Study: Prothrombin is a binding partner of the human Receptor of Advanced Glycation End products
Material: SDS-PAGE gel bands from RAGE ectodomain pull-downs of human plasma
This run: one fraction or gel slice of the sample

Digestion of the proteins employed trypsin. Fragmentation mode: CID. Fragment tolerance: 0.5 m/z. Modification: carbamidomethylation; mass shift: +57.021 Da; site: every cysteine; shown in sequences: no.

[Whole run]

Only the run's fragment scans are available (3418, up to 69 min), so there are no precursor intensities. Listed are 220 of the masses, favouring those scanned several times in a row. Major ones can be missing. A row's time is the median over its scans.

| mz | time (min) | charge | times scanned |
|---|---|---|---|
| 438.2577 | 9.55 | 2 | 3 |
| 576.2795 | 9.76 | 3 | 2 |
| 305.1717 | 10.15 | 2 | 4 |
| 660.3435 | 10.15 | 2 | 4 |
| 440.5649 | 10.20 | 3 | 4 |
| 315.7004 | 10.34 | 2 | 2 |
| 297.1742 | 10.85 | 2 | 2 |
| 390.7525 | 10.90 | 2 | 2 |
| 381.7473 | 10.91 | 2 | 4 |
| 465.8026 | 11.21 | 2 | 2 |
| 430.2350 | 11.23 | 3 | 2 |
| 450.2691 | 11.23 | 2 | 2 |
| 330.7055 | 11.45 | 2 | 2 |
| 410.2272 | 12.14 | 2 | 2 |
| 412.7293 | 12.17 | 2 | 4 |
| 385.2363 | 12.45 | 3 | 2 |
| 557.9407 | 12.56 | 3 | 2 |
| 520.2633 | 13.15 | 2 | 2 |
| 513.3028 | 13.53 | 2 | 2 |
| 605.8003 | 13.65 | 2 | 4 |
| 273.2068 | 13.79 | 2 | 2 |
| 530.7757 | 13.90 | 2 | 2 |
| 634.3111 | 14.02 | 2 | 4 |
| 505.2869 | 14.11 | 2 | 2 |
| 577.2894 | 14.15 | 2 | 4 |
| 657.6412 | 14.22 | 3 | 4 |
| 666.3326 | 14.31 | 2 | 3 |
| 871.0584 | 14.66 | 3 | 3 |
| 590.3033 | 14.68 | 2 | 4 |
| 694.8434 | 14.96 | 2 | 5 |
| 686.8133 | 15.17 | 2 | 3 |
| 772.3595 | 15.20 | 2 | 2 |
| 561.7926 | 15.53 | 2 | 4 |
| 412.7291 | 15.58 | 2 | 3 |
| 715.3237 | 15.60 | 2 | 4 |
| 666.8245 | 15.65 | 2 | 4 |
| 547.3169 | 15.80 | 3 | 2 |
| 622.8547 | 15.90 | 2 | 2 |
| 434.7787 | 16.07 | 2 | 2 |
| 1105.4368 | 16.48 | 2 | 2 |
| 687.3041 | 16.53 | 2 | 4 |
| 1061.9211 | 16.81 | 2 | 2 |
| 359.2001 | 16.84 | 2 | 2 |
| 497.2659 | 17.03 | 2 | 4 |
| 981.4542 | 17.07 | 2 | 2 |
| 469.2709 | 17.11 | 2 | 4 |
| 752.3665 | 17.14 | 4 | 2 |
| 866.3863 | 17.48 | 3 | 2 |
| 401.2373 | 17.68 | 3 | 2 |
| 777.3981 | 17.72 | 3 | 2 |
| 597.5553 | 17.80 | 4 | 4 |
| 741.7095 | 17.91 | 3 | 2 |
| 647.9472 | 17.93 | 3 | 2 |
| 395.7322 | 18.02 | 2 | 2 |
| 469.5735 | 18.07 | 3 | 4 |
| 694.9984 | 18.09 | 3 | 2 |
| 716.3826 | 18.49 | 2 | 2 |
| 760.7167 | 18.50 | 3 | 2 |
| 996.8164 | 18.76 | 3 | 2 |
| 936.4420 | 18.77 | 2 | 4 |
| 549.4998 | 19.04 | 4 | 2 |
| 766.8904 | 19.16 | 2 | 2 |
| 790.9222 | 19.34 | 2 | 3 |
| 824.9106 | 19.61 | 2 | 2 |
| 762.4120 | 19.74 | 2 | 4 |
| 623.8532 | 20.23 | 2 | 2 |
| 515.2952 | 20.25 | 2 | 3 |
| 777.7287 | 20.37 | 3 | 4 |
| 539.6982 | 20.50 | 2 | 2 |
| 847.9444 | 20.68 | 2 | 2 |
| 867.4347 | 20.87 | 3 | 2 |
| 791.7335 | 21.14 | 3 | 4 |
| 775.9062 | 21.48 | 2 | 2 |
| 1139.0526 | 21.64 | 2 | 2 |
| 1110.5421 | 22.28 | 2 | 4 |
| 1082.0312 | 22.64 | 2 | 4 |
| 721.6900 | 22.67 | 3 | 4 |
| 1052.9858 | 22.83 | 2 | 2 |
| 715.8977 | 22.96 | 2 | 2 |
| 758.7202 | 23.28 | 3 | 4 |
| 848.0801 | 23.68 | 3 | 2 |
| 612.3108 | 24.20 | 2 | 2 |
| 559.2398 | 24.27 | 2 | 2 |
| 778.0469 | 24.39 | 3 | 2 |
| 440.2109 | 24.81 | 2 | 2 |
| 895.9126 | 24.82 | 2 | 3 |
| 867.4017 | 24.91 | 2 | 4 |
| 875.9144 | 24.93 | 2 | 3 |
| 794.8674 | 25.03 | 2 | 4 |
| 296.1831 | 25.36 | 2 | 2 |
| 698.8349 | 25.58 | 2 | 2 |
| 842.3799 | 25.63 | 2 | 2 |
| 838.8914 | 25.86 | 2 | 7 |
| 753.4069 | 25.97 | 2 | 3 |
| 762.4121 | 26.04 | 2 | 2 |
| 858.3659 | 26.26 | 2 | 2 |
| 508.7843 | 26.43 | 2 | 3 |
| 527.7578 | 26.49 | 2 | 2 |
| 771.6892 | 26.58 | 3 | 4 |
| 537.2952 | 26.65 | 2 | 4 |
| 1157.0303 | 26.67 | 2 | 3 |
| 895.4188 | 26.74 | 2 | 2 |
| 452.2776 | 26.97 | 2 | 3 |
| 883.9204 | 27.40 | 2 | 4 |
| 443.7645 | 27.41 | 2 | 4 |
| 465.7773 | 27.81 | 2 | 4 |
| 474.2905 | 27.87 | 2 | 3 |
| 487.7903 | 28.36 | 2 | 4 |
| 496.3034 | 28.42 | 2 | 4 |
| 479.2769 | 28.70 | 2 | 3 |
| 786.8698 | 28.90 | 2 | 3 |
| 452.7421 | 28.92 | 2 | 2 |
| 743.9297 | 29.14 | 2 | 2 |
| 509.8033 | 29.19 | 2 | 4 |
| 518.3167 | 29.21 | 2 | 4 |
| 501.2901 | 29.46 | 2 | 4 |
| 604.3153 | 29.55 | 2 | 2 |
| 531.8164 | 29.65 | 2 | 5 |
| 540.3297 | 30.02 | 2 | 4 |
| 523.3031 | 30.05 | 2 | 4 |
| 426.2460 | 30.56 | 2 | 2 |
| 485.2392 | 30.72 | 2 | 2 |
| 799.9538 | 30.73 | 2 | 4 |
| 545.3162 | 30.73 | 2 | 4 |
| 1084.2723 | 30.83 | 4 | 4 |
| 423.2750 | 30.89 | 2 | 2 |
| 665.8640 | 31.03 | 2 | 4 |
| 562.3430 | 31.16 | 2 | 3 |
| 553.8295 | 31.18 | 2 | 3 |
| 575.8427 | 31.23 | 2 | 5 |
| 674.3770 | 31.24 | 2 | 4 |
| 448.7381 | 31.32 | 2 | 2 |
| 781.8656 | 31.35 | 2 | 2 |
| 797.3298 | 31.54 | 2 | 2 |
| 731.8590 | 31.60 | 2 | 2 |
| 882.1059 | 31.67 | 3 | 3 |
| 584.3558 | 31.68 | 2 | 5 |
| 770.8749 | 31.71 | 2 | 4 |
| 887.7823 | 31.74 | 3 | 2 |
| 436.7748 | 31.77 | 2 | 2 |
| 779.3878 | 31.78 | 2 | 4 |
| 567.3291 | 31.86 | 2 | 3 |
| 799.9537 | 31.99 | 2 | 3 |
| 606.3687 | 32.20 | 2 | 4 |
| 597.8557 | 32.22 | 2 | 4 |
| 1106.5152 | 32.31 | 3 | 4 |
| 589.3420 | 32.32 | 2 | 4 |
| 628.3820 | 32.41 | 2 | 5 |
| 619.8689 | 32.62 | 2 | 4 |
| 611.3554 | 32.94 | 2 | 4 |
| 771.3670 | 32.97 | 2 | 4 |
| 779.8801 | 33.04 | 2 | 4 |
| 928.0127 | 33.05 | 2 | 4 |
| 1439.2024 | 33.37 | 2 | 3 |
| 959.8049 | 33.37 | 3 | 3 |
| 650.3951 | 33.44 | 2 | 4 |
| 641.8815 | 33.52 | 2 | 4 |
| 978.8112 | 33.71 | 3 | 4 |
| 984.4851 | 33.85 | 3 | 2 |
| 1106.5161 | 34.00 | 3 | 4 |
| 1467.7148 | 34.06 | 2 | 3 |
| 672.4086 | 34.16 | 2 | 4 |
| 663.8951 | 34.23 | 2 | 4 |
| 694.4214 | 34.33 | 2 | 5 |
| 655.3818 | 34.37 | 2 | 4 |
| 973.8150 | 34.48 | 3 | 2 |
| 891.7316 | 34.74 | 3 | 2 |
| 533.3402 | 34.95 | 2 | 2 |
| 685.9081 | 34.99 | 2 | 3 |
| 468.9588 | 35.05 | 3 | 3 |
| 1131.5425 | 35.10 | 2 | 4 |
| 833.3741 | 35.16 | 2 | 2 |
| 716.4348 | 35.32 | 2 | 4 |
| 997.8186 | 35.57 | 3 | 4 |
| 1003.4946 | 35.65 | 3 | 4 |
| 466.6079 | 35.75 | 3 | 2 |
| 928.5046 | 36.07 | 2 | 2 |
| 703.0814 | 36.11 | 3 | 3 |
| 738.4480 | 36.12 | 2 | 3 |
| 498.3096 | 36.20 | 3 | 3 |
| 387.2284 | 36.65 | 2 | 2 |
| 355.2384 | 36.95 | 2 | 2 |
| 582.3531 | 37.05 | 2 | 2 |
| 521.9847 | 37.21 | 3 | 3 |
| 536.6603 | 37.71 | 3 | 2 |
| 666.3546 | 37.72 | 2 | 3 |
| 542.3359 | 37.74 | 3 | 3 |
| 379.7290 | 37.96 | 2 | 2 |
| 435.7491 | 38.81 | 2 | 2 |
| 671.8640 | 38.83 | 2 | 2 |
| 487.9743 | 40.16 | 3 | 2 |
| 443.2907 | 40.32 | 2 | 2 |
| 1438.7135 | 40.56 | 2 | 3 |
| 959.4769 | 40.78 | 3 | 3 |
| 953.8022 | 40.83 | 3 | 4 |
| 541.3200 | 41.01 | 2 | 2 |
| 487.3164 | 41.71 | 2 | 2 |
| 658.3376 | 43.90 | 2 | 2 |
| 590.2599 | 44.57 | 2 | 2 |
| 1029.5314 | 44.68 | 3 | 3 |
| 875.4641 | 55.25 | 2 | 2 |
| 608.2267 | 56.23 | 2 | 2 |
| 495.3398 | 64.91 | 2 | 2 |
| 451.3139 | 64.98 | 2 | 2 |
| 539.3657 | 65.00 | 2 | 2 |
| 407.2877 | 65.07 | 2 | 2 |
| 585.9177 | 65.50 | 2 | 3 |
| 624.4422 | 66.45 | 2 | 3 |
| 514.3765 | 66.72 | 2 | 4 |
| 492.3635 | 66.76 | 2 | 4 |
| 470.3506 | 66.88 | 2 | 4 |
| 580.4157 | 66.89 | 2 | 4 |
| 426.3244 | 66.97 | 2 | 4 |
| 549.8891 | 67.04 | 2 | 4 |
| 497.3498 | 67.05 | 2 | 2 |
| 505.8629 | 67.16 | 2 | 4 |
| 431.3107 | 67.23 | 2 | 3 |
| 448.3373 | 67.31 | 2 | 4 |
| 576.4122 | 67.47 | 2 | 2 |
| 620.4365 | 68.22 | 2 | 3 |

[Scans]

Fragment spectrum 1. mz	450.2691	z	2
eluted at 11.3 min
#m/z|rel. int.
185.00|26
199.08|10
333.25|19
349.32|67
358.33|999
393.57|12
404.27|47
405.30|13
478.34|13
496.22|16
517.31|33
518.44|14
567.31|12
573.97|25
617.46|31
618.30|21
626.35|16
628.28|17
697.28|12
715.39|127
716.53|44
Proposed peptides:
1. LAPTLAASR | near certain
Peak assignments: 358.33 y7(2+), 715.39 y7, 349.32 y7-18(2+), 404.27 y4, 716.53 y7 M+1, 517.31 y5, 185.00 b2, 518.44 y5 M+1, 405.30 y4 M+1, 567.31 b6

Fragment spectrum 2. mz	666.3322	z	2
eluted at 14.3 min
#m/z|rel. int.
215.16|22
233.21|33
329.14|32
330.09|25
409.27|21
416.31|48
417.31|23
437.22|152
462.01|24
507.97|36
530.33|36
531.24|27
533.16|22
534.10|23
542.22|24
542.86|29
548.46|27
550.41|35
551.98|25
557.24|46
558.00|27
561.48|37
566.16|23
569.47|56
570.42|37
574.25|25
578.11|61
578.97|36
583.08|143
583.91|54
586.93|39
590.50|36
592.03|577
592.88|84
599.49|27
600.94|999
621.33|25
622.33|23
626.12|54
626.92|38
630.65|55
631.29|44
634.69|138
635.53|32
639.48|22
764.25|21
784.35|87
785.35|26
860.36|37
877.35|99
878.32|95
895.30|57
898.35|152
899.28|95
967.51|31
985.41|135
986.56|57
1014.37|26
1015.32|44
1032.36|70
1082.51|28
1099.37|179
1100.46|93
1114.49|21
Proposed peptides:
1. SIVHPSYNSNTL | near certain
Peak assignments: 600.94 b11(2+), 1099.37 b10, 437.22 b4, 898.35 b8, 985.41 b9, 877.35 y8-18, 899.28 b8 M+1, 1100.46 b10 M+1, 784.35 b7, 1032.36 y9, 895.30 y8, 986.56 b9 M+1, 233.21 y2, 329.14 y3-18, 1082.51 b10-17, 785.35 b7 M+1, 1014.37 y9-18, 621.33 b6, 566.16 y10(2+), 215.16 y2-18, 1114.49 y10-17, 409.27 a4

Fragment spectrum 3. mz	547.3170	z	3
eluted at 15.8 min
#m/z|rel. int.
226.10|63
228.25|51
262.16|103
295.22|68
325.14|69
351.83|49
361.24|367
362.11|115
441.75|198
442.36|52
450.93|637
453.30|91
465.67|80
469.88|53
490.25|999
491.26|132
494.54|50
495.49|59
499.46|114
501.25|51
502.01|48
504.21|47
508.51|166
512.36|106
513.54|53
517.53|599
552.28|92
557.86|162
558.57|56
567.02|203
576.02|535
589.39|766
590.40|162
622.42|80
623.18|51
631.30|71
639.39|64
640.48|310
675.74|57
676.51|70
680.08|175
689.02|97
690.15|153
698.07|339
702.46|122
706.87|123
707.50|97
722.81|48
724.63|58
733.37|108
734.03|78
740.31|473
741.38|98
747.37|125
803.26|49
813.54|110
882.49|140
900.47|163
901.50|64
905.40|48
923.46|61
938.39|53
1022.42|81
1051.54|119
Proposed peptides:
1. KVPQVSTPTLVEVSR | near certain
Peak assignments: 490.25 y4, 589.39 y5, 450.93 y8(2+), 517.53 b10-18(2+), 576.02 b11(2+), 740.31 b7, 361.24 y3, 698.07 y13-18(2+), 640.48 b12(2+), 567.02 b11-18(2+), 441.75 y8-18(2+), 900.47 y8, 590.40 y5 M+1, 690.15 b13(2+), 491.26 y4 M+1, 747.37 y14-18(2+), 706.87 y13(2+), 702.46 y6, 1051.54 b10, 362.11 y3 M+1, 733.37 b14(2+), 262.16 y2, 741.38 b7 M+1, 552.28 b5, 453.30 b4, 622.42 b6-17, 325.14 b3, 295.22 y5(2+), 901.50 y8 M+1, 639.39 b6, 938.39 b9, 469.88 b9(2+), 228.25 b2, 501.25 y9(2+), 351.83 y6(2+)

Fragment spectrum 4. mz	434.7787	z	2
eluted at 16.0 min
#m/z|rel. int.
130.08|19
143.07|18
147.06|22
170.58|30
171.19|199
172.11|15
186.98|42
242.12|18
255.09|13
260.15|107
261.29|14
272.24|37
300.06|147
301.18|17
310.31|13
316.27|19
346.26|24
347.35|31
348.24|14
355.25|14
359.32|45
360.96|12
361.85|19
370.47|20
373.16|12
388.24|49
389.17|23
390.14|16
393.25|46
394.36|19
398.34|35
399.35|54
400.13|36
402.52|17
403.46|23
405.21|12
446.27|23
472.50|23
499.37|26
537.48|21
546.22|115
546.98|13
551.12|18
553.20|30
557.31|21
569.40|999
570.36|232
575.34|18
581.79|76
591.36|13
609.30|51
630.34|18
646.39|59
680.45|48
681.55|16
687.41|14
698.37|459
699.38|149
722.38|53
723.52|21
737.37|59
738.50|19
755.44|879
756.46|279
Proposed peptides:
1. IGEPLVLK | near certain
Peak assignments: 569.40 y5, 755.44 y7, 698.37 y6, 756.46 y7 M+1, 570.36 y5 M+1, 171.19 b2, 699.38 y6 M+1, 300.06 b3, 260.15 y2, 737.37 y7-18, 722.38 b7, 609.30 b6, 680.45 y6-18, 359.32 y3, 272.24 a3, 147.06 y1, 723.52 b7 M+1, 738.50 y7-18 M+1, 681.55 y6-18 M+1

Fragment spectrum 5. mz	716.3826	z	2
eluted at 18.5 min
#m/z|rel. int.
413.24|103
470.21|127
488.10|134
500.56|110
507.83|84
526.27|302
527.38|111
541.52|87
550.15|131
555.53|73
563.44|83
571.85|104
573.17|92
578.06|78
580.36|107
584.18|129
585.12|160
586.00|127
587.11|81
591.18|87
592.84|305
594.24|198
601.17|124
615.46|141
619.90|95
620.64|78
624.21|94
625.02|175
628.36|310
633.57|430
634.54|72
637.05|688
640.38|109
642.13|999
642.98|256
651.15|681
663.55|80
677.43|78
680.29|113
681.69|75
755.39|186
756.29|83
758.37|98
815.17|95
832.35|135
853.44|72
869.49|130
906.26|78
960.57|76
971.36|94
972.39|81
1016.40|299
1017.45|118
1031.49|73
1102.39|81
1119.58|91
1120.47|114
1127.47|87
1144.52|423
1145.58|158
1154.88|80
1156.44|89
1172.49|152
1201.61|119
Proposed peptides:
1. IAKGGVNDNFQGVL | near certain
Peak assignments: 1144.52 b11, 526.27 b6, 1016.40 b10, 755.39 b8, 1145.58 b11 M+1, 869.49 b9, 1201.61 b12, 1017.45 b10 M+1, 527.38 b6 M+1, 640.38 b7, 1119.58 y11, 1127.47 b11-17, 756.29 b8 M+1, 906.26 y8, 677.43 y6

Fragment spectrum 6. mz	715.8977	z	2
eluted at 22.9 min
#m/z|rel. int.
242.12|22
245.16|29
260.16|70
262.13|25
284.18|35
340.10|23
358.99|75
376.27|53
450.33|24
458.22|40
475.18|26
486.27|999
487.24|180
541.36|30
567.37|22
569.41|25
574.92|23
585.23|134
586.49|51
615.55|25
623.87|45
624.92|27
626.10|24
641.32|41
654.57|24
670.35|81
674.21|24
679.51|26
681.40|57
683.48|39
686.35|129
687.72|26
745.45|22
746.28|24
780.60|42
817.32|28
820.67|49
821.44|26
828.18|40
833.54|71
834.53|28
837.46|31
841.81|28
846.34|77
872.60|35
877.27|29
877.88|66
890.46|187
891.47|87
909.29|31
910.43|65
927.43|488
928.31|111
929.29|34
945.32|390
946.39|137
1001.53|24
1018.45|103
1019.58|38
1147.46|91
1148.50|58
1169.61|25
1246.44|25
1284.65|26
Proposed peptides:
1. ALVEQGFTVPEIK | near certain
Peak assignments: 486.27 y4, 927.43 b9-18, 945.32 b9, 890.46 y8, 487.24 y4 M+1, 946.39 b9 M+1, 585.23 y5, 686.35 y6, 928.31 b9-18 M+1, 1018.45 y9, 1147.46 y10, 891.47 y8 M+1, 846.34 b8, 833.54 y7, 260.16 y2, 1148.50 y10 M+1, 623.87 y11(2+), 1019.58 y9 M+1, 284.18 b3, 541.36 b5, 834.53 y7 M+1, 1284.65 b12, 1001.53 y9-17, 567.37 y5-18, 745.45 b7, 242.12 y2-18

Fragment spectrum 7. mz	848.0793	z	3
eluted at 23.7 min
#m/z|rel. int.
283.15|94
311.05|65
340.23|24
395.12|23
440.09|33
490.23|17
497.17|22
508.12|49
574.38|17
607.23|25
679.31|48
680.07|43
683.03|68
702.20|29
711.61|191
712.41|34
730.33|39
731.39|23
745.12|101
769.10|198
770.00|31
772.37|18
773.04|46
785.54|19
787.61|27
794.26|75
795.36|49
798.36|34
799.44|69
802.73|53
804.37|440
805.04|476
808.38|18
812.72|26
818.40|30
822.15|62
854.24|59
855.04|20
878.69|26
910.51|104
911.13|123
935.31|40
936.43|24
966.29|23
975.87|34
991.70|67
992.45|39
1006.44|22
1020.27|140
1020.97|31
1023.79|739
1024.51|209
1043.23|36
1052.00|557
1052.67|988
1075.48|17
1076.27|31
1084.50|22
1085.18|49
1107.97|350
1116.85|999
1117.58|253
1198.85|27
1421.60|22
Proposed peptides:
1. FYEGPELVADSNVVLDTTM[+15.9949]RGGR | very likely
Peak assignments: 1116.85 y21(2+), 1023.79 y19(2+), 1052.00 y20(2+), 804.37 y15(2+), 769.10 y14(2+), 711.61 y13(2+) or b13(2+), 910.51 y17(2+), 745.12 y21(3+), 283.15 a2, 794.26 y7, 311.05 b2, 854.24 y16(2+), 795.36 y7 M+1, 935.31 b8, 975.87 b18(2+), 440.09 b3, 818.40 b7-18, 936.43 b8 M+1, 1006.44 b9, 497.17 b4

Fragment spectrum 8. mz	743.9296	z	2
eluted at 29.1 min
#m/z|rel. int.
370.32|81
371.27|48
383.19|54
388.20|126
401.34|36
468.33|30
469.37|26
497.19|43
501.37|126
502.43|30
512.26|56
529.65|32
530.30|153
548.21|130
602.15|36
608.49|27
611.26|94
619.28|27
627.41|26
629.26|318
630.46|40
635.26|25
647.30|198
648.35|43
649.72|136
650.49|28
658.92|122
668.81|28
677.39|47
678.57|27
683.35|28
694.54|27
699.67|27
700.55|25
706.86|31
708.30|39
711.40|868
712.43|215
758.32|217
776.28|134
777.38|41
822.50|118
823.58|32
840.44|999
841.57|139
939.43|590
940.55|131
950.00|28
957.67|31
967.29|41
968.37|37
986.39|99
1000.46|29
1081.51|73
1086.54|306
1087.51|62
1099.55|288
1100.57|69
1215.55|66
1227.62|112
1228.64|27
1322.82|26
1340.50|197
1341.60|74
Proposed peptides:
1. GLTEFVEPIIQIK | near certain
Peak assignments: 840.44 y7, 711.40 y6, 939.43 y8, 629.26 b6-18, 1086.54 y9, 1099.55 b10, 758.32 b7-18, 712.43 y6 M+1, 647.30 b6, 530.30 b5-18, 841.57 y7 M+1, 776.28 b7, 940.55 y8 M+1, 548.21 b5, 501.37 y4, 388.20 y3, 658.92 y11(2+), 822.50 y7-18, 1227.62 b11, 986.39 b9, 1081.51 b10-18, 1100.57 b10 M+1, 1215.55 y10, 1087.51 y9 M+1, 383.19 b4-18, 648.35 b6 M+1, 777.38 b7 M+1, 823.58 y7-18 M+1, 502.43 y4 M+1, 619.28 a6, 1228.64 b11 M+1

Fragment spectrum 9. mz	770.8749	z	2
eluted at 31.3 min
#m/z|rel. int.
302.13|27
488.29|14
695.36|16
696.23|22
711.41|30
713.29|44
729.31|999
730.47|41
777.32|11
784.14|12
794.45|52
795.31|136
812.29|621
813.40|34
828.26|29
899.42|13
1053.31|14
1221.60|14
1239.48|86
Proposed peptides:
1. IVNGEEAVPGSWPW | very likely
Peak assignments: 729.31 y6, 812.29 b8, 795.31 b8-17, 1239.48 b12, 794.45 b8-18, 713.29 b7, 730.47 y6 M+1, 813.40 b8 M+1, 711.41 y6-18, 828.26 y7, 302.13 y2, 696.23 b7-17, 695.36 b7-18, 1221.60 b12-18, 488.29 y3

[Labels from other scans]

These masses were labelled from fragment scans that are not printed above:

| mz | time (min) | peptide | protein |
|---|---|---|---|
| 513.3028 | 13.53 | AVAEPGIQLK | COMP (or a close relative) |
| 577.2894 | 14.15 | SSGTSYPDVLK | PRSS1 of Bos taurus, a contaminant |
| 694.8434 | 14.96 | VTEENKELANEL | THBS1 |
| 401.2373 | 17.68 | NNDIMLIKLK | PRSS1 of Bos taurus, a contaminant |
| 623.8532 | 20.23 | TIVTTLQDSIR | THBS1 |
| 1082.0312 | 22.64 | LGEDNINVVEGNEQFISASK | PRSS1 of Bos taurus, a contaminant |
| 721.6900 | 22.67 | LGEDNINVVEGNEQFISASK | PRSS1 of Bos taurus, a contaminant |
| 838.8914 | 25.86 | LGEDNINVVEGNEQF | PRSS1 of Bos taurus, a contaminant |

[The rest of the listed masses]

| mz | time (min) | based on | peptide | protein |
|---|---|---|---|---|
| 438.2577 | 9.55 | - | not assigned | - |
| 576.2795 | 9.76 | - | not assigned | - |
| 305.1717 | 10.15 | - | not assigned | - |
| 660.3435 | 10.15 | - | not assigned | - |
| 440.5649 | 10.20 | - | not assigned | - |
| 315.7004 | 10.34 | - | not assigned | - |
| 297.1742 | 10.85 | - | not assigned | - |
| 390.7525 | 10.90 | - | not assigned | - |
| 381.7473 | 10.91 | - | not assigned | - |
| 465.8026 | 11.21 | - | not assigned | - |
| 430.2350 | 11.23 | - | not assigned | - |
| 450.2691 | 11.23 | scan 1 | LAPTLAASR | C4A (or a close relative) |
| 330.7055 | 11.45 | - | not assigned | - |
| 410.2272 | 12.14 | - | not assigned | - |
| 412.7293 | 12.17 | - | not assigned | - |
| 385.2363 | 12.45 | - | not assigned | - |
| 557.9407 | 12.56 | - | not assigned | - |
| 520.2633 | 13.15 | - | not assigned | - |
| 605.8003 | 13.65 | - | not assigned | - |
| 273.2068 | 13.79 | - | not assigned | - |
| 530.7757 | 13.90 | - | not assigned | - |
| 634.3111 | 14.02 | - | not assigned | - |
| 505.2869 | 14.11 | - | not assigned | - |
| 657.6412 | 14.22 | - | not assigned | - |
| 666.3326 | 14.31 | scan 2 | SIVHPSYNSNTL | PRSS1 of Bos taurus, a contaminant |
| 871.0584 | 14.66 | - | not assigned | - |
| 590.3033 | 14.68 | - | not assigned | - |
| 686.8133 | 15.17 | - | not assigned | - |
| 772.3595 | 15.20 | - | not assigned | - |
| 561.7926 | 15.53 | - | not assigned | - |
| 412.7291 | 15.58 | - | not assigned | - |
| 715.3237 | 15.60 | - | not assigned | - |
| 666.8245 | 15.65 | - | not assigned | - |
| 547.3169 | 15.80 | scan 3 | KVPQVSTPTLVEVSR | ALB |
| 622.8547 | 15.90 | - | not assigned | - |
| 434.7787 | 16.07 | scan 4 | IGEPLVLK | AGER |
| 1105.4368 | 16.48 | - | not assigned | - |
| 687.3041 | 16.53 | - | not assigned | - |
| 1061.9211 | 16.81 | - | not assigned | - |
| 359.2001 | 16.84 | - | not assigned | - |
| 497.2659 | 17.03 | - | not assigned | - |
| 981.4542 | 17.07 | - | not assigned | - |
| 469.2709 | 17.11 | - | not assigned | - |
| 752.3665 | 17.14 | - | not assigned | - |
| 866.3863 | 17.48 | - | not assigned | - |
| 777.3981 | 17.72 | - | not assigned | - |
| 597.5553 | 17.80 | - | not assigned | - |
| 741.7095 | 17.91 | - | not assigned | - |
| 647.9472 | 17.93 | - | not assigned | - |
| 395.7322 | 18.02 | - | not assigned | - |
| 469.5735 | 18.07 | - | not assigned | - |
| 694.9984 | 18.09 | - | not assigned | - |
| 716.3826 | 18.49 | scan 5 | IAKGGVNDNFQGVL | THBS1 |
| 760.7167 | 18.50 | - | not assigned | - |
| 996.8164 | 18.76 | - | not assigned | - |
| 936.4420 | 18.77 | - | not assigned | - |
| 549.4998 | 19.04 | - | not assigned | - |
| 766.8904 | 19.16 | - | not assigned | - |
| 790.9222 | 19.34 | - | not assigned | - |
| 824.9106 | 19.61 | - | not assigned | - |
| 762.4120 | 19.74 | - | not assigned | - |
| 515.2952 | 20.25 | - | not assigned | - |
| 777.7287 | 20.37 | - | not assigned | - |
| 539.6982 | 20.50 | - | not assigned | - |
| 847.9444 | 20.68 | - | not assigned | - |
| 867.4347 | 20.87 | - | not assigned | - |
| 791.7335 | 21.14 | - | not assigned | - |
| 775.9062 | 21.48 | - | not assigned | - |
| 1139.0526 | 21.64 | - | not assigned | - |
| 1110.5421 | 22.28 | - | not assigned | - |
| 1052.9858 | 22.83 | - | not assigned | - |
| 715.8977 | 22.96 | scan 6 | ALVEQGFTVPEIK | APOB |
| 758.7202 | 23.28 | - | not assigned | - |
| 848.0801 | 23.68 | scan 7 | FYEGPELVADSNVVLDTTM[+15.9949]RGGR | COMP |
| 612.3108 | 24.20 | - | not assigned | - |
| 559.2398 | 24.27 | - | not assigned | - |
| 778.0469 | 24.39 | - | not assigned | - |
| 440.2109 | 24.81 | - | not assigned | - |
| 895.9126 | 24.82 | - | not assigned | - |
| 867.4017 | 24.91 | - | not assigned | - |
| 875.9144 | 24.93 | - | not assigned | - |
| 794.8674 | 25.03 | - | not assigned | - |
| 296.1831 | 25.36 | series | probably a PEG-type polymer or detergent, one of a series with steps of C2H4O | - |
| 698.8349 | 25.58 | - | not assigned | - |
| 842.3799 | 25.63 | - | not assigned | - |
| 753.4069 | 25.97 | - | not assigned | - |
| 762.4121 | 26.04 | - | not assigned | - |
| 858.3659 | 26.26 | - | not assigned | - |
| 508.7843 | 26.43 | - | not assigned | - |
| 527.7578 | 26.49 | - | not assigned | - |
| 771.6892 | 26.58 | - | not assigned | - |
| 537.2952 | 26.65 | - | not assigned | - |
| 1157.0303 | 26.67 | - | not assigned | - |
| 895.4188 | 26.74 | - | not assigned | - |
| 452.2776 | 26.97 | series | probably a PEG-type polymer or detergent, one of a series with steps of C2H4O | - |
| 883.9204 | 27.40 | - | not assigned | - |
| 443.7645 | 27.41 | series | probably a PEG-type polymer or detergent, one of a series with steps of C2H4O | - |
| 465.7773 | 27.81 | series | probably a PEG-type polymer or detergent, one of a series with steps of C2H4O | - |
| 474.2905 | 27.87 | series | probably a PEG-type polymer or detergent, one of a series with steps of C2H4O | - |
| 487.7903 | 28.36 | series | probably a PEG-type polymer or detergent, one of a series with steps of C2H4O | - |
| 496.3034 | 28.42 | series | probably a PEG-type polymer or detergent, one of a series with steps of C2H4O | - |
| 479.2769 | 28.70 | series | probably a PEG-type polymer or detergent, one of a series with steps of C2H4O | - |
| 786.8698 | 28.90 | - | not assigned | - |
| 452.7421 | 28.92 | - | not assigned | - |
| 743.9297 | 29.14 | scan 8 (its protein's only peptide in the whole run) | GLTEFVEPIIQIK | MMRN1 (rests on one peptide) |
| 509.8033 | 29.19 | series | probably a PEG-type polymer or detergent, one of a series with steps of C2H4O | - |
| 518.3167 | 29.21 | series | probably a PEG-type polymer or detergent, one of a series with steps of C2H4O | - |
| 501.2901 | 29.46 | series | probably a PEG-type polymer or detergent, one of a series with steps of C2H4O | - |
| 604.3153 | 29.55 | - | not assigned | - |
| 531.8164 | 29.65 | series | probably a PEG-type polymer or detergent, one of a series with steps of C2H4O | - |
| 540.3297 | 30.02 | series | probably a PEG-type polymer or detergent, one of a series with steps of C2H4O | - |
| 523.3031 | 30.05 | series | probably a PEG-type polymer or detergent, one of a series with steps of C2H4O | - |
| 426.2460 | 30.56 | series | probably a PEG-type polymer or detergent, one of a series with steps of C2H4O | - |
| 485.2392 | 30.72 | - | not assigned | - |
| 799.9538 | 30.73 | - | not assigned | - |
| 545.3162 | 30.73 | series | probably a PEG-type polymer or detergent, one of a series with steps of C2H4O | - |
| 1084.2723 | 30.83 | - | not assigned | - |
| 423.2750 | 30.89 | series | probably a PEG-type polymer or detergent, one of a series with steps of C2H4O | - |
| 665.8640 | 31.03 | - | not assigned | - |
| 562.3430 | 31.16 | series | probably a PEG-type polymer or detergent, one of a series with steps of C2H4O | - |
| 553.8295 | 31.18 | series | probably a PEG-type polymer or detergent, one of a series with steps of C2H4O | - |
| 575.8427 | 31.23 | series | probably a PEG-type polymer or detergent, one of a series with steps of C2H4O | - |
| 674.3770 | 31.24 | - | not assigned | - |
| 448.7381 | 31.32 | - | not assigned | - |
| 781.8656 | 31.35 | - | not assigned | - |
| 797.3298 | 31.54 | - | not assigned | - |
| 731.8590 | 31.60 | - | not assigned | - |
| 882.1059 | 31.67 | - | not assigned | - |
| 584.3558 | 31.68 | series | probably a PEG-type polymer or detergent, one of a series with steps of C2H4O | - |
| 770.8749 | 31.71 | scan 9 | IVNGEEAVPGSWPW | Chymotrypsinogen A (P00766) of Bos taurus, a contaminant |
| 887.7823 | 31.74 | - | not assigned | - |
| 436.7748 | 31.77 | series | probably a PEG-type polymer or detergent, one of a series with steps of C2H4O | - |
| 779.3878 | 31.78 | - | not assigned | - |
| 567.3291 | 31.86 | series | probably a PEG-type polymer or detergent, one of a series with steps of C2H4O | - |
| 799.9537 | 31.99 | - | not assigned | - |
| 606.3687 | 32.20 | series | probably a PEG-type polymer or detergent, one of a series with steps of C2H4O | - |
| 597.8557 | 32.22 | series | probably a PEG-type polymer or detergent, one of a series with steps of C2H4O | - |
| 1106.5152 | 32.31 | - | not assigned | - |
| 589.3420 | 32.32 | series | probably a PEG-type polymer or detergent, one of a series with steps of C2H4O | - |
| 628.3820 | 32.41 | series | probably a PEG-type polymer or detergent, one of a series with steps of C2H4O | - |
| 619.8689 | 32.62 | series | probably a PEG-type polymer or detergent, one of a series with steps of C2H4O | - |
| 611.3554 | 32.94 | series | probably a PEG-type polymer or detergent, one of a series with steps of C2H4O | - |
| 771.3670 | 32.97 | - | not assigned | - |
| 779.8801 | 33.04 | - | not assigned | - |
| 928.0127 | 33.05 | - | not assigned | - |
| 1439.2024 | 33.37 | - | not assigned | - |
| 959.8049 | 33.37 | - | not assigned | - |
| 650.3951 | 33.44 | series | probably a PEG-type polymer or detergent, one of a series with steps of C2H4O | - |
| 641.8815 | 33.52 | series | probably a PEG-type polymer or detergent, one of a series with steps of C2H4O | - |
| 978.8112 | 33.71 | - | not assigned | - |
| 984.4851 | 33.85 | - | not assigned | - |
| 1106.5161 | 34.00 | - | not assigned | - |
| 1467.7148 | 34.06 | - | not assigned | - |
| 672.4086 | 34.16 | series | probably a PEG-type polymer or detergent, one of a series with steps of C2H4O | - |
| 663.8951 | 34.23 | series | probably a PEG-type polymer or detergent, one of a series with steps of C2H4O | - |
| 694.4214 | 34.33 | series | probably a PEG-type polymer or detergent, one of a series with steps of C2H4O | - |
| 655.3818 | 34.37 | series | probably a PEG-type polymer or detergent, one of a series with steps of C2H4O | - |
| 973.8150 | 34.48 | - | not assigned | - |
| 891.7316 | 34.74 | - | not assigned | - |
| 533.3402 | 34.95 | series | probably a PEG-type polymer or detergent, one of a series with steps of C2H4O | - |
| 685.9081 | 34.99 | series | probably a PEG-type polymer or detergent, one of a series with steps of C2H4O | - |
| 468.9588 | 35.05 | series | probably a PEG-type polymer or detergent, one of a series with steps of C2H4O | - |
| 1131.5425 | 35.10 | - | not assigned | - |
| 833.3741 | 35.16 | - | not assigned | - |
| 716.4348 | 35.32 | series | probably a PEG-type polymer or detergent, one of a series with steps of C2H4O | - |
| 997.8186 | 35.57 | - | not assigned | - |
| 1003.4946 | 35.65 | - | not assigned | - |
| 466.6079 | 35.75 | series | probably a PEG-type polymer or detergent, one of a series with steps of C2H4O | - |
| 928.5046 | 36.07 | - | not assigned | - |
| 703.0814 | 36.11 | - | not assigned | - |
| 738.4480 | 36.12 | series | probably a PEG-type polymer or detergent, one of a series with steps of C2H4O | - |
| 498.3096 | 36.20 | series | probably a PEG-type polymer or detergent, one of a series with steps of C2H4O | - |
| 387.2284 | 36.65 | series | probably a PEG-type polymer or detergent, one of a series with steps of C2H4O | - |
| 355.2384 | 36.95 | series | probably a PEG-type polymer or detergent, one of a series with steps of C2H4O | - |
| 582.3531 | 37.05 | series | probably a PEG-type polymer or detergent, one of a series with steps of C2H4O | - |
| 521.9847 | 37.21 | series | probably a PEG-type polymer or detergent, one of a series with steps of C2H4O | - |
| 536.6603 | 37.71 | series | probably a PEG-type polymer or detergent, one of a series with steps of C2H4O | - |
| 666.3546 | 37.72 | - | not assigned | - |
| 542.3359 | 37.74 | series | probably a PEG-type polymer or detergent, one of a series with steps of C2H4O | - |
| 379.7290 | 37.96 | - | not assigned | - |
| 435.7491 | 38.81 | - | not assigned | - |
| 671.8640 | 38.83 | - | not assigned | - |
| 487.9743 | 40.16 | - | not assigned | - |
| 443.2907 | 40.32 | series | probably a PEG-type polymer or detergent, one of a series with steps of C2H4O | - |
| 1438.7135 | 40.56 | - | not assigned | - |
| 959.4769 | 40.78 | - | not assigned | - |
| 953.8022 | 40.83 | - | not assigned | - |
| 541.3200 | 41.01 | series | probably a PEG-type polymer or detergent, one of a series with steps of C2H4O | - |
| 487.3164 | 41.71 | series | probably a PEG-type polymer or detergent, one of a series with steps of C2H4O | - |
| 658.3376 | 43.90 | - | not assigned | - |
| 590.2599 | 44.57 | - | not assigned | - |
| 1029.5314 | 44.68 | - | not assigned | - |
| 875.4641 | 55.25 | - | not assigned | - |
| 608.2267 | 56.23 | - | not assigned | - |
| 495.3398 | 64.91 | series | probably a PEG-type polymer or detergent, one of a series with steps of C2H4O | - |
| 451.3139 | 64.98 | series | probably a PEG-type polymer or detergent, one of a series with steps of C2H4O | - |
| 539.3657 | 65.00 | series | probably a PEG-type polymer or detergent, one of a series with steps of C2H4O | - |
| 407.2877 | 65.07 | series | probably a PEG-type polymer or detergent, one of a series with steps of C2H4O | - |
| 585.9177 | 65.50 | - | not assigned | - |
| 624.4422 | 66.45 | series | probably a PEG-type polymer or detergent, one of a series with steps of C2H4O | - |
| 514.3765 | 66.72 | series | probably a PEG-type polymer or detergent, one of a series with steps of C2H4O | - |
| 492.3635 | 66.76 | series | probably a PEG-type polymer or detergent, one of a series with steps of C2H4O | - |
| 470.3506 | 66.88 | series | probably a PEG-type polymer or detergent, one of a series with steps of C2H4O | - |
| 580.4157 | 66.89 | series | probably a PEG-type polymer or detergent, one of a series with steps of C2H4O | - |
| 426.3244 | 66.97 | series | probably a PEG-type polymer or detergent, one of a series with steps of C2H4O | - |
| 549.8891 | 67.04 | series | probably a PEG-type polymer or detergent, one of a series with steps of C2H4O | - |
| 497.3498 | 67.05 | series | probably a PEG-type polymer or detergent, one of a series with steps of C2H4O | - |
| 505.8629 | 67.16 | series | probably a PEG-type polymer or detergent, one of a series with steps of C2H4O | - |
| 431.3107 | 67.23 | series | probably a PEG-type polymer or detergent, one of a series with steps of C2H4O | - |
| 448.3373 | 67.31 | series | probably a PEG-type polymer or detergent, one of a series with steps of C2H4O | - |
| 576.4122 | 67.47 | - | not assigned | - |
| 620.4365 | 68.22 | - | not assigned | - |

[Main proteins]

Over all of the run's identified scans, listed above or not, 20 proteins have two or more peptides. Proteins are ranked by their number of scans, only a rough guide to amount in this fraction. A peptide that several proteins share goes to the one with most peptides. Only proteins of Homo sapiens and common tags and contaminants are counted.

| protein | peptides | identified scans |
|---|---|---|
| Serine protease 1 (PRSS1, P00760, Bos taurus), a common contaminant | 30 | 90 |
| Thrombospondin-1 (THBS1, P07996) | 39 | 76 |
| Albumin (ALB, P02768) | 28 | 53 |
| Apolipoprotein B-100 (APOB, P04114) | 20 | 26 |
| Keratin, type II cytoskeletal 1 (KRT1, P04264), a common contaminant | 15 | 23 |
| Chymotrypsinogen A (P00766, Bos taurus), a common contaminant | 9 | 16 |
| Prothrombin (F2, P00734) | 9 | 14 |
| Cartilage oligomeric matrix protein (COMP, P49747) | 7 | 14 |
| Alpha-2-macroglobulin (A2M, P01023) | 7 | 13 |
| Immunoglobulin heavy constant mu (IGHM, P01871) (or a close relative) | 7 | 12 |
| Keratin, type I cytoskeletal 10 (KRT10, P13645), a common contaminant | 7 | 9 |
| Complement C4-A (C4A, P0C0L4) (or a close relative) | 4 | 6 |
| Advanced glycosylation end product-specific receptor (AGER, Q15109) | 3 | 6 |
| Keratin, type II cytoskeletal 2 epidermal (KRT2, P35908), a common contaminant | 3 | 6 |
| Thrombospondin-4 (THBS4, P35443) | 3 | 5 |
| Beta-lactoglobulin (LGB, P02754, Bos taurus), a common contaminant | 3 | 5 |
| Alpha-S1-casein (CSN1S1, P02662, Bos taurus), a common contaminant | 3 | 5 |
| Coagulation factor V (F5, P12259) | 3 | 4 |
| Kappa-casein (CSN3, P02668, Bos taurus), a common contaminant | 2 | 3 |
| Keratin, type I cytoskeletal 9 (KRT9, P35527), a common contaminant | 2 | 2 |